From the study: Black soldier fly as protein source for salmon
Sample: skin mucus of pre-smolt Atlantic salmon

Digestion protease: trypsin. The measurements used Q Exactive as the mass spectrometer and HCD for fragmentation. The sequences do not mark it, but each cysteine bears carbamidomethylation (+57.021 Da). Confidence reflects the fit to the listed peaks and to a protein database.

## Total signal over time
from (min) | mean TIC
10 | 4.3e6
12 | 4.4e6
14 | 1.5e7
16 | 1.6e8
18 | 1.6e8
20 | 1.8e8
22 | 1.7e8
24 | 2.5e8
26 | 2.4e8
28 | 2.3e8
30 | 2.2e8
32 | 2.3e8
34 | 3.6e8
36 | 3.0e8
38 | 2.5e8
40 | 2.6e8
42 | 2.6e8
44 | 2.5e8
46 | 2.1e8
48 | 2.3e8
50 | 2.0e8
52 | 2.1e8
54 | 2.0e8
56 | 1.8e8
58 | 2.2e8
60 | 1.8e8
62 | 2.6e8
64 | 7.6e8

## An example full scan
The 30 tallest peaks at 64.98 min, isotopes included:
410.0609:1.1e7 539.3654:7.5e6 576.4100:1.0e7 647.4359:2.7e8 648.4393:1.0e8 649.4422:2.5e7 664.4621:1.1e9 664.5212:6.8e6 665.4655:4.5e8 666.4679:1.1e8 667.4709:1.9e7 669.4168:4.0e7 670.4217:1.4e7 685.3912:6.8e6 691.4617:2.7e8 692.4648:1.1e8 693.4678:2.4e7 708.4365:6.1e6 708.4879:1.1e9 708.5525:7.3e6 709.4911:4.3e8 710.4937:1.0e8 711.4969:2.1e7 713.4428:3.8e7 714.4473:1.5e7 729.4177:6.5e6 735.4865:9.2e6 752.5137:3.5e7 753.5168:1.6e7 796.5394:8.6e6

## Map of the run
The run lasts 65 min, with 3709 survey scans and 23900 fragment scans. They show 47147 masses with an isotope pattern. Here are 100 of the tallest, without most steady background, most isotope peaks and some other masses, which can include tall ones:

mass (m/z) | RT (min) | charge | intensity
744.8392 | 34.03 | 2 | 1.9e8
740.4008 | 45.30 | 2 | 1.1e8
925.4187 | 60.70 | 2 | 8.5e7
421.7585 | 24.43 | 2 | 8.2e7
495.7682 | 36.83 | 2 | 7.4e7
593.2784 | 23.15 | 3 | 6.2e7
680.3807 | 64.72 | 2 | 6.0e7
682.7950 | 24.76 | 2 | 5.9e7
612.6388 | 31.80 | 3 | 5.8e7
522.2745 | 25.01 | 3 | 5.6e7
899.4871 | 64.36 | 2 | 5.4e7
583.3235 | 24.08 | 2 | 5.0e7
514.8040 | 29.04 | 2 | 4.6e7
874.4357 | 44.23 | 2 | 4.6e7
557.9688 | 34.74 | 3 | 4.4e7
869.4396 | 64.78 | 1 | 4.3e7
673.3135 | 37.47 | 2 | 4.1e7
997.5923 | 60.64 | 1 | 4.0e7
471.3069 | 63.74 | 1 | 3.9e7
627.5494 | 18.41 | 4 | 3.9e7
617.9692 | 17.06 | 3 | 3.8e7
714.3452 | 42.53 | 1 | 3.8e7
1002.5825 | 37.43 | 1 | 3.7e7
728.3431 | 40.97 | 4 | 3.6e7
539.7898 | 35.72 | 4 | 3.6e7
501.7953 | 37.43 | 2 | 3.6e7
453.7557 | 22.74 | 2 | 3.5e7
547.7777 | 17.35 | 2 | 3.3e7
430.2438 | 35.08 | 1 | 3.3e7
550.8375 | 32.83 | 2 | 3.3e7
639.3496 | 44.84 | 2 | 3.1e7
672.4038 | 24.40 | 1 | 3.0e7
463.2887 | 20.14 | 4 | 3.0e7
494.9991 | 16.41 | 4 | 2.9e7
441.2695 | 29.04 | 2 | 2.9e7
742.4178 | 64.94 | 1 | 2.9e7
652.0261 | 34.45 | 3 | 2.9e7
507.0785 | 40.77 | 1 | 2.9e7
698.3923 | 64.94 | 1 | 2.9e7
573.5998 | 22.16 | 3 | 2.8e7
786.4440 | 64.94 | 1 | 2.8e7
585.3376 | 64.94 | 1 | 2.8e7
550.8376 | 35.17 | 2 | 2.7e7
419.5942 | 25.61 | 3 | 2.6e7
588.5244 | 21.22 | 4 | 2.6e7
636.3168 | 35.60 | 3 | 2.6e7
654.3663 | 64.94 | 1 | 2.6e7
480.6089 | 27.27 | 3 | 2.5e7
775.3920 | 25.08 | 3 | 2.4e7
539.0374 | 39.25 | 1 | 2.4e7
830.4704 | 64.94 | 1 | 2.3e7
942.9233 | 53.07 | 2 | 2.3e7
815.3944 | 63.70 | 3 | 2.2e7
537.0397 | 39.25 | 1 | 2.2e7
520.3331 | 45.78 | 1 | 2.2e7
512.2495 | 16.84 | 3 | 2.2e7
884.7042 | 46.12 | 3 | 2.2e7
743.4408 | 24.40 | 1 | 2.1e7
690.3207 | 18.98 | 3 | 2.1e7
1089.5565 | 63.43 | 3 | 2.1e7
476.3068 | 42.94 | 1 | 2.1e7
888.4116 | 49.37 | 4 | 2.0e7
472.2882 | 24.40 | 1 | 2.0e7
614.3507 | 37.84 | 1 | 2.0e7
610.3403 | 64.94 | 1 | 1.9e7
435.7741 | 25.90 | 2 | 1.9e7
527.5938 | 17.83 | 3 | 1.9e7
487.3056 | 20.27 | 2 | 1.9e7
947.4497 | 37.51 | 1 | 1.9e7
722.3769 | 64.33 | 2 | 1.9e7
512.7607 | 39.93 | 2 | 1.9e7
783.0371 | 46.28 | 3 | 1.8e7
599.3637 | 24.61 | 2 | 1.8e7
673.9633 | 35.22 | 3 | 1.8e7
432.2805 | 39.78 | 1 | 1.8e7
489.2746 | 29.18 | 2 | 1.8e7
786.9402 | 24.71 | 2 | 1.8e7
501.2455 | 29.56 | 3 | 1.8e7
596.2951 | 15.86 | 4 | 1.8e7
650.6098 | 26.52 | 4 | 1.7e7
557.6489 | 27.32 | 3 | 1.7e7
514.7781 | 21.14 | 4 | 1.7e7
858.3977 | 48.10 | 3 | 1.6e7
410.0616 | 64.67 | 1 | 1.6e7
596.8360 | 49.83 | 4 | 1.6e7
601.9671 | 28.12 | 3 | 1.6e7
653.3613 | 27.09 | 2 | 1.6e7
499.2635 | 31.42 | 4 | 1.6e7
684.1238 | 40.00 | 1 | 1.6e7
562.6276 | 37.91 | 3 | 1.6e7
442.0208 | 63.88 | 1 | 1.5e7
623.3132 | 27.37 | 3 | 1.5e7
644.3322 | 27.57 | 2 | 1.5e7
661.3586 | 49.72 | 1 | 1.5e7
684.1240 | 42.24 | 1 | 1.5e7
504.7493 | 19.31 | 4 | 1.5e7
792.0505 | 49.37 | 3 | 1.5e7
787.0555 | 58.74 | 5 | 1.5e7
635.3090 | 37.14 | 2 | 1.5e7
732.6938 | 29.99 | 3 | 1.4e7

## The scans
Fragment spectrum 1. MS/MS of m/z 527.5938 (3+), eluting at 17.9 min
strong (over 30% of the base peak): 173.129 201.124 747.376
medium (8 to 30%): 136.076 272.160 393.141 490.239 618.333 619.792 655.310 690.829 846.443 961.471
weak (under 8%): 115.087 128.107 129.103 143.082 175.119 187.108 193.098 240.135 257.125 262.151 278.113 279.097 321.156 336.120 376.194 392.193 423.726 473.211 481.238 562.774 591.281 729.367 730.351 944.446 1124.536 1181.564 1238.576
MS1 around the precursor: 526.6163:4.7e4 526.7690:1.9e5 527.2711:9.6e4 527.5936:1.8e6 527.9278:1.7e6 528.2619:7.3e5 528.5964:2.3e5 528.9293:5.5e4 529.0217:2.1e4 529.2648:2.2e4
Call: SLAAGGYDVEKNNSR (prob. 99%)
Protein: Histone H1-like (LOC123725480, A0ABM3CL54)
Assignments: 115.087: AA-CO internal, 136.076: Imm-Y, 143.082: AA internal, 173.129: a2, 175.119: y1, 201.124: b2, 257.125: AAGG internal, 262.151: y2, 272.160: b3, 278.113: GGY internal, 279.097: YD internal, 336.120: GYD internal, 376.194: y3, 393.141: GGYD internal, 423.726: y7^2, 473.211: y4-NH3, 481.238: y8^2, 490.239: y4, 562.774: y9^2, 591.281: y10^2, 618.333: y5, 619.792: y11^2, 655.310: y12^2, 690.829: y13^2, 729.367: y6-H2O, 730.351: y6-NH3, 747.376: y6, 846.443: y7, 944.446: y8-NH3, 961.471: y8, 1124.536: y9, 1181.564: y10, 1238.576: y11

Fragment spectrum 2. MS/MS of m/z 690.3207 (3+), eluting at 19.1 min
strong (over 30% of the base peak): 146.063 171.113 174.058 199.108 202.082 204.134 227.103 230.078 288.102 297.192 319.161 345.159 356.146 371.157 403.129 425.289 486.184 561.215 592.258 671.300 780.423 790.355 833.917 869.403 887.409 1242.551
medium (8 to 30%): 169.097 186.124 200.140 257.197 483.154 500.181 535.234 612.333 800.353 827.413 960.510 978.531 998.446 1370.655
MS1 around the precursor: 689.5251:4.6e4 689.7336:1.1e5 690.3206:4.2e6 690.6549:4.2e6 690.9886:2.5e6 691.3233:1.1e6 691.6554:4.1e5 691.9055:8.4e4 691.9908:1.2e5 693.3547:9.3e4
Call: [Acetyl]-MNDPAKKPEEPTPGTDDGK (prob. 99%)
Protein: Probable H/ACA ribonucleoprotein complex subunit 1 (si:dkey-248g15.3, A0A1S3NVZ3)
Assignments: 146.063: a1, 169.097: PA internal, 171.113: PT-CO internal, 174.058: b1, 186.124: y2-H2O, 199.108: PT internal, 200.140: AK internal, 202.082: ND-CO internal, 204.134: y2, 227.103: PE internal, 230.078: ND internal, 257.197: KK internal, 288.102: b2, 297.192: PAK internal, 319.161: y3, 345.159: y7^2, 356.146: PEE internal, 371.157: PGTD internal, 403.129: b3, 425.289: PAKK internal, 483.154: b4-NH3, 486.184: PGTDD internal, 500.181: b4, 535.234: y5, 592.258: y6, 671.300: y7-H2O, 790.355: y8, 827.413: b7, 833.917: y16^2, 869.403: y9-H2O, 887.409: y9, 998.446: y10-H2O, 1242.551: y12, 1370.655: y13

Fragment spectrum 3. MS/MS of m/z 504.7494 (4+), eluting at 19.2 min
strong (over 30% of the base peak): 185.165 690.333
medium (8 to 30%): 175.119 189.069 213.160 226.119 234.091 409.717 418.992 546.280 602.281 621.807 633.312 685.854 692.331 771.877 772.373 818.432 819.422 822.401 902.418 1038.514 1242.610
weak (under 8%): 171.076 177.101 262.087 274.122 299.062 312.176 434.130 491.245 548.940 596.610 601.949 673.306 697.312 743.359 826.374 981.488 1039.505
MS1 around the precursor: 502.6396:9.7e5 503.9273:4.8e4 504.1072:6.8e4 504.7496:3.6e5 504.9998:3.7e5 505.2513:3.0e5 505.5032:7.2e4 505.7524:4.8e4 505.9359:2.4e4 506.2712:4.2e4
Call: VLCTGDKGFGYKGSSFHR (prob. 99%)
Protein: Peptidyl-prolyl cis-trans isomerase (ppia1, B5DG94)
Assignments: 175.119: y1, 185.165: a2, 213.160: b2, 234.091: CT-CO internal, 262.087: CT internal, 274.122: LC internal, 312.176: y2, 409.717: y7^2, 491.245: y8^2, 546.280: y4, 601.949: y16^3, 602.281: y16^3 M+1, 621.807: y11^2, 633.312: y5, 673.306: y6-NH3, 685.854: y12^2, 690.333: y6, 692.331: b13^2, 743.359: y13^2, 771.877: y14^2, 772.373: y14^2 M+1, 818.432: y7, 822.401: y15^2, 902.418: y16^2, 981.488: y8, 1038.514: y9, 1242.610: y11

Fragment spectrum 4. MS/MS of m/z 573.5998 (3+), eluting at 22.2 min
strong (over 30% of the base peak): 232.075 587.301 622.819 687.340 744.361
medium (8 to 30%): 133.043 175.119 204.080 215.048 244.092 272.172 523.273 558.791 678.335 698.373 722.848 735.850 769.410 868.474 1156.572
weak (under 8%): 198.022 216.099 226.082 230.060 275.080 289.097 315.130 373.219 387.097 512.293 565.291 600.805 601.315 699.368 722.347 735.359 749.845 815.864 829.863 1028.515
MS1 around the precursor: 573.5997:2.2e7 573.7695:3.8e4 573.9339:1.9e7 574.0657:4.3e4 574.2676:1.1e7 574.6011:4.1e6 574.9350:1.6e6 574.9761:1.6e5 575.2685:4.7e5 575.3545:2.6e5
Call: ACNEAGACVAWRTPR (prob. 99%)
Protein: Mucin-5AC (LOC106562293, A0ABM3CII3)
Assignments: 133.043: Imm-C(cam), 175.119: y1, 204.080: a2, 216.099: NE-CO internal, 226.082: NE-H2O internal, 232.075: b2, 244.092: NE internal, 272.172: y2, 275.080: CN internal, 289.097: GAC internal, 315.130: NEA internal, 373.219: y3, 512.293: y4-NH3, 523.273: y8^2, 558.791: y9^2, 587.301: y10^2, 622.819: y11^2, 678.335: y12-H2O^2, 687.340: y12^2, 698.373: y5-NH3, 735.359: y13-H2O^2, 735.850: y13-NH3^2, 744.361: y13^2, 769.410: y6-NH3, 815.864: y14-NH3^2, 868.474: y7-NH3, 1028.515: y8-NH3, 1156.572: y10-NH3

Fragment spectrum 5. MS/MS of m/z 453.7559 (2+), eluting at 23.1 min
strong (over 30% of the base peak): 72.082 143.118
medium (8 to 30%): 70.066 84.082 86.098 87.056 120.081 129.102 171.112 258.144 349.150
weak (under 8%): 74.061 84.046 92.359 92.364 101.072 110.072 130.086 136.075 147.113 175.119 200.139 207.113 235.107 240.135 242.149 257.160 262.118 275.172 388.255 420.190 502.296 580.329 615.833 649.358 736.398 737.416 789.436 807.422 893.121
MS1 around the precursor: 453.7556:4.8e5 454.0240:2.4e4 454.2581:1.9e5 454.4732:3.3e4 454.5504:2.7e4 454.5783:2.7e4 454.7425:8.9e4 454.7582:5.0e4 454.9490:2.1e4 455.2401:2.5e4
Call: VASFNIQK (prob. 99%)
Protein: Deoxyribonuclease (LOC106599407, A0ABM3DRJ2)
Assignments: 72.082: Imm-V, 84.082: Imm-K-NH3, 86.098: Imm-L/I, 87.056: Imm-N, 101.072: Imm-Q, 120.081: Imm-F, 129.102: y1-H2O, 130.086: y1-NH3, 143.118: a2, 147.113: y1, 171.112: b2, 207.113: SF-CO internal, 235.107: SF internal, 240.135: b3-H2O, 242.149: IQ internal, 257.160: y2-H2O, 258.144: b3, 262.118: FN internal, 275.172: y2, 349.150: SFN internal, 388.255: y3, 420.190: ASFN internal, 502.296: y4, 649.358: y5, 736.398: y6

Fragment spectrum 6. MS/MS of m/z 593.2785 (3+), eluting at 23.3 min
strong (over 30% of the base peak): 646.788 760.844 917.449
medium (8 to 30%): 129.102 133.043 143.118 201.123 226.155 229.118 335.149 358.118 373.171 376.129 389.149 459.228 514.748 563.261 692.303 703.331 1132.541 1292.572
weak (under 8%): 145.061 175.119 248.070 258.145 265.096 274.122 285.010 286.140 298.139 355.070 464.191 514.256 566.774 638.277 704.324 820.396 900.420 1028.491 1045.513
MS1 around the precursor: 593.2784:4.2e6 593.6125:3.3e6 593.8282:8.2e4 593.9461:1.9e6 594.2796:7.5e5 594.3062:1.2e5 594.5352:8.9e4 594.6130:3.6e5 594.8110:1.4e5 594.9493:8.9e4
Call: SGIDICSQPKEVECR (prob. 99%)
Protein: LOW QUALITY PROTEIN: mucin-2 (LOC106592222, A0ABM3CDV4)
Assignments: 133.043: Imm-C(cam), 145.061: b2, 175.119: y1, 201.123: ID-CO internal, 226.155: PK internal, 229.118: ID internal, 248.070: CS internal, 258.145: b3, 274.122: IC internal, 286.140: GID internal, 335.149: y2, 358.118: CSQ-H2O internal, 373.171: b4, 376.129: CSQ internal, 389.149: DIC internal, 459.228: y7^2, 464.191: y3, 514.256: y8-H2O^2, 514.748: y8-NH3^2, 563.261: y4, 566.774: y9^2, 638.277: y10-NH3^2, 646.788: y10^2, 692.303: y5, 703.331: y11^2, 760.844: y12^2, 820.396: y6, 900.420: y7-NH3, 917.449: y7, 1028.491: y8-NH3, 1045.513: y8, 1132.541: y9, 1292.572: y10

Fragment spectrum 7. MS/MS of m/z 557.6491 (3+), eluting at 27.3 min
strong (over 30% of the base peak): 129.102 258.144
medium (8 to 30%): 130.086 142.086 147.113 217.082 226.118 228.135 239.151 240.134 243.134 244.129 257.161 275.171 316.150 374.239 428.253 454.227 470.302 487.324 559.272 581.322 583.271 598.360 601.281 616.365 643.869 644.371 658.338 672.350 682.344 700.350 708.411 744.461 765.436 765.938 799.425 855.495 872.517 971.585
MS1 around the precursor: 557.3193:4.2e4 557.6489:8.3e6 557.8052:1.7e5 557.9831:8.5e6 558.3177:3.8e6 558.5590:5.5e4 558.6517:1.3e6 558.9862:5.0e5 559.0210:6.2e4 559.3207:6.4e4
Call: [Acetyl]-VDKSEVVQKELVQK (prob. 99%)
Protein: 14-3-3 protein beta/alpha-A (LOC106600193, A0ABM3EAP0)
Assignments: 129.102: y1-H2O, 130.086: y1-NH3, 142.086: b1, 147.113: y1, 217.082: SE internal, 228.135: VQ internal, 243.134: EL internal, 244.129: DK internal, 257.161: y2-H2O, 258.144: y2-NH3, 275.171: y2, 316.150: SEV internal, 374.239: y3, 428.253: y7-NH3^2, 454.227: b4-H2O, 470.302: y4-NH3, 487.324: y4, 583.271: b5-H2O, 598.360: y5-H2O, 601.281: b5, 616.365: y5, 643.869: y11^2, 644.371: y11^2 M+1, 682.344: b6-H2O, 700.350: b6, 744.461: y6, 765.436: y13^2, 765.938: y13^2 M+1, 799.425: b7, 855.495: y7-NH3, 872.517: y7, 971.585: y8

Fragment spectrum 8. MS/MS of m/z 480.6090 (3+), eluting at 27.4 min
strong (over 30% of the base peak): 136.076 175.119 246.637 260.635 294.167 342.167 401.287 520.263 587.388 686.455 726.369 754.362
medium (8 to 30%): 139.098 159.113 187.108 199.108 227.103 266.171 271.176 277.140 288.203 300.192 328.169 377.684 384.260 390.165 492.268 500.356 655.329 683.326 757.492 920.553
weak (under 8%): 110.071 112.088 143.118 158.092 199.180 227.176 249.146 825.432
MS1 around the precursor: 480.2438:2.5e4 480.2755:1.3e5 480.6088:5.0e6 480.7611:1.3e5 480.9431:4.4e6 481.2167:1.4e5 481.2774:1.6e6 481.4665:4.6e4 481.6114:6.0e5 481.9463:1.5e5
Call: RHPEYAVSVLLR (prob. 99%)
Protein: Albumin (ALB, P02769, Bos taurus), a common contaminant
Assignments: 110.071: Imm-H, 112.088: Imm-R-NH3, 136.076: Imm-Y, 158.092: y1-NH3, 175.119: y1, 187.108: b3-H2O^2, 199.108: PE-CO internal, 199.180: LL-CO internal, 227.103: PE internal, 227.176: LL internal, 260.635: b4^2, 266.171: a2, 271.176: y2-NH3, 277.140: b2-NH3, 288.203: y2, 294.167: b2, 300.192: SVL internal, 342.167: b5^2, 377.684: b6^2, 384.260: y3-NH3, 390.165: PEY internal, 401.287: y3, 492.268: a4, 500.356: y4, 520.263: b4, 587.388: y5, 655.329: a5, 683.326: b5, 686.455: y6, 726.369: a6, 754.362: b6, 757.492: y7, 920.553: y8

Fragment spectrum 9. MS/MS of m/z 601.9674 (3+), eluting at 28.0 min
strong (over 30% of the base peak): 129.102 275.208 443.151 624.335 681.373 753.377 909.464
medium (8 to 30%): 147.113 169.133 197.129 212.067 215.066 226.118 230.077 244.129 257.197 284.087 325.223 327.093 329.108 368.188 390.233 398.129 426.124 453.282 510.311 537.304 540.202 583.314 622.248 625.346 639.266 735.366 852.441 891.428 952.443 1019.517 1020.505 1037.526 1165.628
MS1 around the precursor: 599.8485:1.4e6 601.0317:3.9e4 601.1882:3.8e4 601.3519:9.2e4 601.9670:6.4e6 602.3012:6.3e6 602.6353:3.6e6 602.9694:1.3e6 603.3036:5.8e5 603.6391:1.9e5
Call: [Acetyl]-GDNNPVKQGVESFDKK (prob. 99%)
Protein: Thymosin beta (TYBA, B9EPG7)
Assignments: 129.102: y1-H2O, 147.113: y1, 169.133: PV-CO internal, 197.129: PV internal, 215.066: b2, 230.077: DN internal, 244.129: DK internal, 257.197: y2-H2O, 275.208: y2, 325.223: PVK internal, 329.108: b3, 368.188: y6-H2O^2, 390.233: y3, 426.124: b4-NH3, 443.151: b4, 453.282: PVKQ internal, 537.304: y4, 540.202: b5, 583.314: y10^2, 622.248: b6-NH3, 624.335: y5, 639.266: b6, 681.373: y12^2, 735.366: y6-H2O, 753.377: y6, 852.441: y7, 909.464: y8, 952.443: b9, 1019.517: y9-H2O, 1020.505: y9-NH3, 1037.526: y9, 1165.628: y10

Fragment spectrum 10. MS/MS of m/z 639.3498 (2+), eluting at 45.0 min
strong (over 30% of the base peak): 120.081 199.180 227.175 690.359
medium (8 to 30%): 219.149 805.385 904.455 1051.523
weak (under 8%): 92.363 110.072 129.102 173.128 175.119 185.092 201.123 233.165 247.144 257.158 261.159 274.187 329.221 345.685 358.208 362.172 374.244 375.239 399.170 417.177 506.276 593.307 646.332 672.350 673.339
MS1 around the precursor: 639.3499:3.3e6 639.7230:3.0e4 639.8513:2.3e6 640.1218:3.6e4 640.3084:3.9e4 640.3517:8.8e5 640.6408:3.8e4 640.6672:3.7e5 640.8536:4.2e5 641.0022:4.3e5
Call: IIFVDPSMTVR (prob. 99%)
Protein: Anterior gradient protein 2 homolog (AGR2, B5X5B5)
Assignments: 120.081: Imm-F, 173.128: TV-CO internal, 175.119: y1, 185.092: PS internal, 199.180: a2, 201.123: TV internal, 219.149: FV-CO internal, 227.175: b2, 233.165: IF-CO internal, 247.144: FV internal, 257.158: y2-NH3, 261.159: IF internal, 274.187: y2, 345.685: y6^2, 358.208: y3-NH3, 362.172: FVD internal, 374.244: b3, 375.239: y3, 417.177: PSMT internal, 506.276: y4, 593.307: y5, 672.350: y6-H2O, 673.339: y6-NH3, 690.359: y6, 805.385: y7, 904.455: y8, 1051.523: y9

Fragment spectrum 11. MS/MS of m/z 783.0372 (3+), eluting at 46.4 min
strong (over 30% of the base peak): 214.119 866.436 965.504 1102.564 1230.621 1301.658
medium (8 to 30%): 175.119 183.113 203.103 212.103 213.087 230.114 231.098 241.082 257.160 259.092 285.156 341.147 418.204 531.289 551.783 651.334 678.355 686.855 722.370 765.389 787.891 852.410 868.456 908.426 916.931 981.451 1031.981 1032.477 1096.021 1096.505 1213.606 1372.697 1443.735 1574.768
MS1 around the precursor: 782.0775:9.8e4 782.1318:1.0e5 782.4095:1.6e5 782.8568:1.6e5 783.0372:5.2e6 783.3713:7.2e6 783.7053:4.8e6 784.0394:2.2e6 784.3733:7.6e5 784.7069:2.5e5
Call: GVGATEEEMAAAQHVTSFLGGER (prob. 99%)
Protein: Gelsolin (LOC106584171, A0A1S3PAL0)
Assignments: 175.119: y1, 203.103: TE-CO internal, 212.103: GAT-H2O internal, 213.087: TE-H2O internal, 214.119: b3, 230.114: GAT internal, 231.098: TE internal, 241.082: EE-H2O internal, 257.160: a4, 259.092: EE internal, 285.156: b4, 418.204: y4, 531.289: y5, 551.783: y10^2, 651.334: y12^2, 678.355: y6, 686.855: y13^2, 722.370: y14^2, 765.389: y7, 787.891: y15^2, 852.410: y16^2, 866.436: y8, 908.426: y17-NH3^2, 916.931: y17^2, 965.504: y9, 981.451: y18^2, 1031.981: y19^2, 1032.477: y19^2 M+1, 1102.564: y10, 1213.606: y11-NH3, 1230.621: y11, 1301.658: y12, 1372.697: y13, 1443.735: y14, 1574.768: y15

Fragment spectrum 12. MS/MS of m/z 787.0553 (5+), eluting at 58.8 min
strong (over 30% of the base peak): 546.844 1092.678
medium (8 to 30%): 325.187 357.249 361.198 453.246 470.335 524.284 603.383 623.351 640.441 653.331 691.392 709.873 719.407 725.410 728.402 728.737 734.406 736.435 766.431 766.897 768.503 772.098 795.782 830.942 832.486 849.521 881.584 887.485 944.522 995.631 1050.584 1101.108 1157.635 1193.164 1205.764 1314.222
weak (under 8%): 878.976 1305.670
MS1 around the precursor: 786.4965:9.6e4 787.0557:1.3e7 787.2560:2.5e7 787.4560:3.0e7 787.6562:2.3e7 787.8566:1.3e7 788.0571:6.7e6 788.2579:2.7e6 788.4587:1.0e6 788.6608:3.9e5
Call: HLQLAVRNDEELNKLLGGVTIAQGGVLPNIQAVLLPK (prob. 99%)
Protein: Histone H2A (H2AX, B5X5B2)
Assignments: 325.187: LPN internal, 357.249: y3, 361.198: b3-H2O, 453.246: PNIQ internal, 470.335: y4, 524.284: b9^2, 546.844: y10^2, 603.383: y11^2, 623.351: PNIQAV internal, 640.441: y6, 653.331: b11^2, 709.873: b12^2, 734.406: b20^3, 766.897: b13^2, 768.503: y7, 772.098: b21^3, 795.782: b22^3, 830.942: b14^2, 878.976: b15-NH3^2, 881.584: y8, 887.485: b15^2, 995.631: y9, 1050.584: b19^2, 1092.678: y10, 1101.108: b20^2, 1193.164: b22^2, 1205.764: y11, 1305.670: b11, 1314.222: b25^2

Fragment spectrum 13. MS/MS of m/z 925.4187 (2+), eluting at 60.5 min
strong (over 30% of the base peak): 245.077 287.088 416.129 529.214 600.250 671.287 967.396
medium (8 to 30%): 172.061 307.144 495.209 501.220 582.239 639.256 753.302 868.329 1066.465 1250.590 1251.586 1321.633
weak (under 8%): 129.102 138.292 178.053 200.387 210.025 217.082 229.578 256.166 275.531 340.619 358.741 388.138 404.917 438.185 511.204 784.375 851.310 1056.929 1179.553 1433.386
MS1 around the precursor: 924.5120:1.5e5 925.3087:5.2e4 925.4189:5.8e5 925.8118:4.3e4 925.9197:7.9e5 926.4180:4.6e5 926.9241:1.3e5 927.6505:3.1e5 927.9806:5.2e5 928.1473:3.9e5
Call: [Acetyl]-EDEIAALVVDNGSGMCK (prob. 99%)
Protein: Actin, cytoplasmic 1 (actb, O42161)
Assignments: 129.102: y1-H2O, 172.061: b1, 217.082: DE-CO internal, 245.077: DE internal, 256.166: IAA internal, 287.088: b2, 307.144: y2, 388.138: a3, 416.129: b3, 438.185: y3, 495.209: y4, 501.220: a4, 511.204: b4-H2O, 529.214: b4, 582.239: y5, 600.250: b5, 639.256: y6, 671.287: b6, 753.302: y7, 784.375: b7, 851.310: y8-NH3, 868.329: y8, 967.396: y9, 1066.465: y10, 1179.553: y11, 1250.590: y12, 1251.586: b12-NH3, 1321.633: y13

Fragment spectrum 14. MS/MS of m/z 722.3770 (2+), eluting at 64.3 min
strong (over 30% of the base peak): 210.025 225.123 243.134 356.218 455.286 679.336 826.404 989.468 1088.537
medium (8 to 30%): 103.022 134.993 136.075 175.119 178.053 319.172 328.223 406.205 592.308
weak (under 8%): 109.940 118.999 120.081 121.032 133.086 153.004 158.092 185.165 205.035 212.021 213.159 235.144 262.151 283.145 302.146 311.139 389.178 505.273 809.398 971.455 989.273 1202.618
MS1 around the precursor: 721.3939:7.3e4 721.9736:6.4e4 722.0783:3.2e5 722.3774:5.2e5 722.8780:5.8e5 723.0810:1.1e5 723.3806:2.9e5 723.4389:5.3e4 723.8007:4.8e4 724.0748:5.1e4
Call: [Acetyl]-SIIVYFSSVSGSR (prob. 99%)
Protein: SH3 domain-binding glutamic acid-rich-like protein 3 (SH3L3, B5X6G0)
Assignments: 120.081: Imm-F, 136.075: Imm-Y, 158.092: y1-NH3, 175.119: y1, 185.165: IV-CO internal, 213.159: IV internal, 225.123: b2-H2O, 243.134: b2, 262.151: y2, 283.145: YF-CO internal, 302.146: y3-NH3, 311.139: YF internal, 319.172: y3, 328.223: a3, 356.218: b3, 389.178: y4-NH3, 406.205: y4, 455.286: b4, 505.273: y5, 592.308: y6, 679.336: y7, 826.404: y8, 971.455: y9-H2O, 989.468: y9, 1088.537: y10

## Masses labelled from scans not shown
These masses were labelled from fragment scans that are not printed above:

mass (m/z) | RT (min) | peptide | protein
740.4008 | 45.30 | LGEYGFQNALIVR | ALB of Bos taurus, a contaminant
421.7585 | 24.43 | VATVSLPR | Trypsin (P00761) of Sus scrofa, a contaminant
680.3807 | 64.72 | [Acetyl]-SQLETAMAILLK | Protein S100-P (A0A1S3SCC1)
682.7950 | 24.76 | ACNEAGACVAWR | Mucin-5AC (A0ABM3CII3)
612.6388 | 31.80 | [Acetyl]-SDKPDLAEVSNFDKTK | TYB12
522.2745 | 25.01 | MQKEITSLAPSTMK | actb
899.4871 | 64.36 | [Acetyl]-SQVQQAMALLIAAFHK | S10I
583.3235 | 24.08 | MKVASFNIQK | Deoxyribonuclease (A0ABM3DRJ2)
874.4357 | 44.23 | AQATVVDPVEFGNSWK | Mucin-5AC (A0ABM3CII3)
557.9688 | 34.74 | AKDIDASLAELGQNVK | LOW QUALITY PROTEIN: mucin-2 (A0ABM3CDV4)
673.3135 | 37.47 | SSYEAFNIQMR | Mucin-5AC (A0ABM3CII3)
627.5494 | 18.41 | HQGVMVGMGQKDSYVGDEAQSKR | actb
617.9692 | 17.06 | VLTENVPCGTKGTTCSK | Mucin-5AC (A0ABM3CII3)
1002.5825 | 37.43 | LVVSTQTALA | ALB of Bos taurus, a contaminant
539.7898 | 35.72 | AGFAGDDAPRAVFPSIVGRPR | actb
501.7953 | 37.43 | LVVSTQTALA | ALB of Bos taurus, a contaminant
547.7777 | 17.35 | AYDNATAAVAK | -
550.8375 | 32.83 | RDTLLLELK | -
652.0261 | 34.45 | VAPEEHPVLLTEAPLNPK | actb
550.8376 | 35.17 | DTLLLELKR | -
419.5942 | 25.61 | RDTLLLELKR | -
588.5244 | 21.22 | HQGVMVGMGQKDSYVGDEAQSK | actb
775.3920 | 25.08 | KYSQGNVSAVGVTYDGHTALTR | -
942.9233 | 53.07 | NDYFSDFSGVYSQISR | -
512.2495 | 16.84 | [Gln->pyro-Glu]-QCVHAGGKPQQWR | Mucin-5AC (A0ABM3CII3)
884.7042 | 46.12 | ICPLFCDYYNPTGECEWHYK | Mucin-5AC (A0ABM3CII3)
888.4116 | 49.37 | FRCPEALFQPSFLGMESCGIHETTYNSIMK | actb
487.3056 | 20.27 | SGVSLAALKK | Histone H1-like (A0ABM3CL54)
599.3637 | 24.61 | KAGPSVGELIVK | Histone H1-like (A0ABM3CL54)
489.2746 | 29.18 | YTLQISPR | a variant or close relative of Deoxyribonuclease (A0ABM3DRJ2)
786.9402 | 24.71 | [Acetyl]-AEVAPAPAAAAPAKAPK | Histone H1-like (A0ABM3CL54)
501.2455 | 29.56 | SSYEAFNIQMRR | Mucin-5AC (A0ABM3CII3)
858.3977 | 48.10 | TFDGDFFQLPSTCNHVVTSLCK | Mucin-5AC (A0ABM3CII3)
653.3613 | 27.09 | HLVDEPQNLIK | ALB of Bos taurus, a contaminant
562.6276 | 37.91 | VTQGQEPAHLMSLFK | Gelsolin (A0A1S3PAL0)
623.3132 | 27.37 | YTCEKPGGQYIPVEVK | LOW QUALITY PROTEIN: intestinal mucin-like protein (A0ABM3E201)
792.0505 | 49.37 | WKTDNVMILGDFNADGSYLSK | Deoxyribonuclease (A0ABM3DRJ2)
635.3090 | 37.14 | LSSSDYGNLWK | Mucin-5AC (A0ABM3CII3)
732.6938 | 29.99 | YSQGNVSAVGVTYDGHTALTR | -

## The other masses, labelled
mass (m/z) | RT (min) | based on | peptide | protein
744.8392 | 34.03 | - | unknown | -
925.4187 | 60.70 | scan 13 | [Acetyl]-EDEIAALVVDNGSGMCK | actb
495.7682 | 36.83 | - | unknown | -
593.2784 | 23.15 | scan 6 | SGIDICSQPKEVECR | LOW QUALITY PROTEIN: mucin-2 (A0ABM3CDV4)
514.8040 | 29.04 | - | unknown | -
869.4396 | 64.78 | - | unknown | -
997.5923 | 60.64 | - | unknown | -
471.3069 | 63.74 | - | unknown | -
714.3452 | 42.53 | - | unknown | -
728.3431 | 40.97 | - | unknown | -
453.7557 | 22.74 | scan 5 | VASFNIQK | Deoxyribonuclease (A0ABM3DRJ2)
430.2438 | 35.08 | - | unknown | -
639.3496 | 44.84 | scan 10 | IIFVDPSMTVR | AGR2
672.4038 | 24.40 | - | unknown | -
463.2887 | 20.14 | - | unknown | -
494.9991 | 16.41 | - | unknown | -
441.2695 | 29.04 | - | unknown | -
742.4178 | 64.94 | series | probably a PEG-type polymer or detergent, one of a series 44.026 Da apart in neutral mass | -
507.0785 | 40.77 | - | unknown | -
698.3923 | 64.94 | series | probably a PEG-type polymer or detergent, one of a series 44.026 Da apart in neutral mass | -
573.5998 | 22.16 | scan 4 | ACNEAGACVAWRTPR | Mucin-5AC (A0ABM3CII3)
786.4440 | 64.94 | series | probably a PEG-type polymer or detergent, one of a series 44.026 Da apart in neutral mass | -
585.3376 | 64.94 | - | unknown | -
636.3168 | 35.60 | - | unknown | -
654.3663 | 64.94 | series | probably a PEG-type polymer or detergent, one of a series 44.026 Da apart in neutral mass | -
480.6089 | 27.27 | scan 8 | RHPEYAVSVLLR | ALB of Bos taurus, a contaminant
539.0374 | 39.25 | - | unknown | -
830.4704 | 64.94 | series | probably a PEG-type polymer or detergent, one of a series 44.026 Da apart in neutral mass | -
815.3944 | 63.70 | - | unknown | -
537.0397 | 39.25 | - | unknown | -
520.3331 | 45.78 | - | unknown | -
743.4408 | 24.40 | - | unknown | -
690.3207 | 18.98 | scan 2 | [Acetyl]-MNDPAKKPEEPTPGTDDGK | si:dkey-248g15.3
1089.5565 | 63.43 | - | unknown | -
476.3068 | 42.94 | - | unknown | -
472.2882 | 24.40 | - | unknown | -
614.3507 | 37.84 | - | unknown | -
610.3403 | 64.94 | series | probably a PEG-type polymer or detergent, one of a series 44.026 Da apart in neutral mass | -
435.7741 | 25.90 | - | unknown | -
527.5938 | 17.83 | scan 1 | SLAAGGYDVEKNNSR | Histone H1-like (A0ABM3CL54)
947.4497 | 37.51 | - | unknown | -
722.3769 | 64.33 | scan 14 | [Acetyl]-SIIVYFSSVSGSR | SH3L3
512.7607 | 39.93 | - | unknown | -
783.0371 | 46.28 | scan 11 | GVGATEEEMAAAQHVTSFLGGER | Gelsolin (A0A1S3PAL0)
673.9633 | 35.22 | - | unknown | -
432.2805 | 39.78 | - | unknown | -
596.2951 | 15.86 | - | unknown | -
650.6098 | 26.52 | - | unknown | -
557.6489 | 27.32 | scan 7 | [Acetyl]-VDKSEVVQKELVQK | 14-3-3 protein beta/alpha-A (A0ABM3EAP0)
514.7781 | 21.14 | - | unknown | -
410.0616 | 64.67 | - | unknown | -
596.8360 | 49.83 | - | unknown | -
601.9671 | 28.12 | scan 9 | [Acetyl]-GDNNPVKQGVESFDKK | TYBA
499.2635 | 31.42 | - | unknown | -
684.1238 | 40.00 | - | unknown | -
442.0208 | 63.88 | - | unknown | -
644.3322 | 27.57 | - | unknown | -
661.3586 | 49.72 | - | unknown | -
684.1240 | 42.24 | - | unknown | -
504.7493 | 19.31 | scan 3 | VLCTGDKGFGYKGSSFHR | ppia1
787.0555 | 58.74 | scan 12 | HLQLAVRNDEELNKLLGGVTIAQGGVLPNIQAVLLPK | H2AX

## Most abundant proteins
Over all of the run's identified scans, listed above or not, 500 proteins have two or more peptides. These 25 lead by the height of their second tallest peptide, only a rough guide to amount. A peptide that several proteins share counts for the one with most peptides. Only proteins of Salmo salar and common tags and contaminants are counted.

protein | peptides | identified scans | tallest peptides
Actin, cytoplasmic 1 (actb, O42161) | 36 | 99 | 8.5e7 5.6e7 3.9e7
Mucin-5AC (LOC106562293, A0ABM3CII3) | 61 | 114 | 5.9e7 4.6e7 4.1e7
Albumin (ALB, P02769, Bos taurus), a common contaminant | 29 | 53 | 1.1e8 4.6e7 4.4e7
LOW QUALITY PROTEIN: mucin-2 (LOC106592222, A0ABM3CDV4) | 52 | 83 | 6.2e7 4.4e7 1.3e7
Histone H2B (LOC123725501, A0ABM3CL84) | 15 | 30 | 7.7e7 4.1e7 1.4e7
Deoxyribonuclease (LOC106599407, A0ABM3DRJ2) | 22 | 43 | 5.0e7 3.5e7 1.8e7
Histone H1-like (LOC123725480, A0ABM3CL54) | 13 | 24 | 1.9e7 1.9e7 1.8e7
Gelsolin (LOC106584171, A0A1S3PAL0) | 67 | 112 | 1.8e7 1.6e7 1.2e7
Histone H2A (H2AX, B5X5B2) | 7 | 13 | 6.2e7 1.5e7 6.9e6
Peptidyl-prolyl cis-trans isomerase (ppia1, B5DG94) | 13 | 23 | 1.5e7 1.4e7 1.3e7
Trypsin (P00761, Sus scrofa), a common contaminant | 4 | 11 | 8.2e7 1.3e7 5.7e6
Histone H3-like (LOC123725508, A0ABM3CL76) | 21 | 35 | 1.4e7 1.2e7 1.1e7
Cofilin-2 (COF2, B5X8Y0) | 15 | 20 | 1.4e7 1.2e7 7.3e6
LOW QUALITY PROTEIN: IgGFc-binding protein (LOC106595311, A0ABM3ECM6) | 60 | 81 | 1.2e7 1.1e7 1.1e7
Profilin (LOC123728780, A0ABM3DFU5) | 12 | 20 | 1.2e7 1.1e7 7.3e6
Protein S100-P (LOC106608552, A0A1S3SCC1) | 8 | 14 | 6.0e7 1.1e7 5.6e6
Anterior gradient protein 2 homolog (AGR2, B5X5B5) | 7 | 13 | 3.1e7 9.4e6 6.2e6
Thymosin beta (TYBA, B9EPG7) | 2 | 6 | 1.6e7 9.3e6
Tubulin beta chain (TBB1, C0H808) | 28 | 39 | 9.8e6 9.0e6 5.1e6
Intestinal mucin-like protein (LOC106591145, A0ABM3CIE7) | 18 | 26 | 1.3e7 8.5e6 4.9e6
Mannose-specific lectin (LOC106597230, A0A1S3QW80) | 11 | 18 | 1.1e7 8.4e6 7.2e6
SH3 domain-binding glutamic acid-rich-like protein 3 (SH3L3, B5X6G0) | 10 | 14 | 1.9e7 8.1e6 2.7e6
Glyceraldehyde-3-phosphate dehydrogenase (LOC123723662, A0ABM3EU83) | 17 | 28 | 8.3e6 7.4e6 4.2e6
Keratin, type I cytoskeletal 13 isoform X2 (LOC106587764, A0A1S3PW20) | 12 | 16 | 8.9e6 6.9e6 3.4e6
Keratin, type II cytoskeletal cochleal (LOC106572750, A0A1S3MHY1) | 43 | 52 | 6.3e6 6.2e6 5.7e6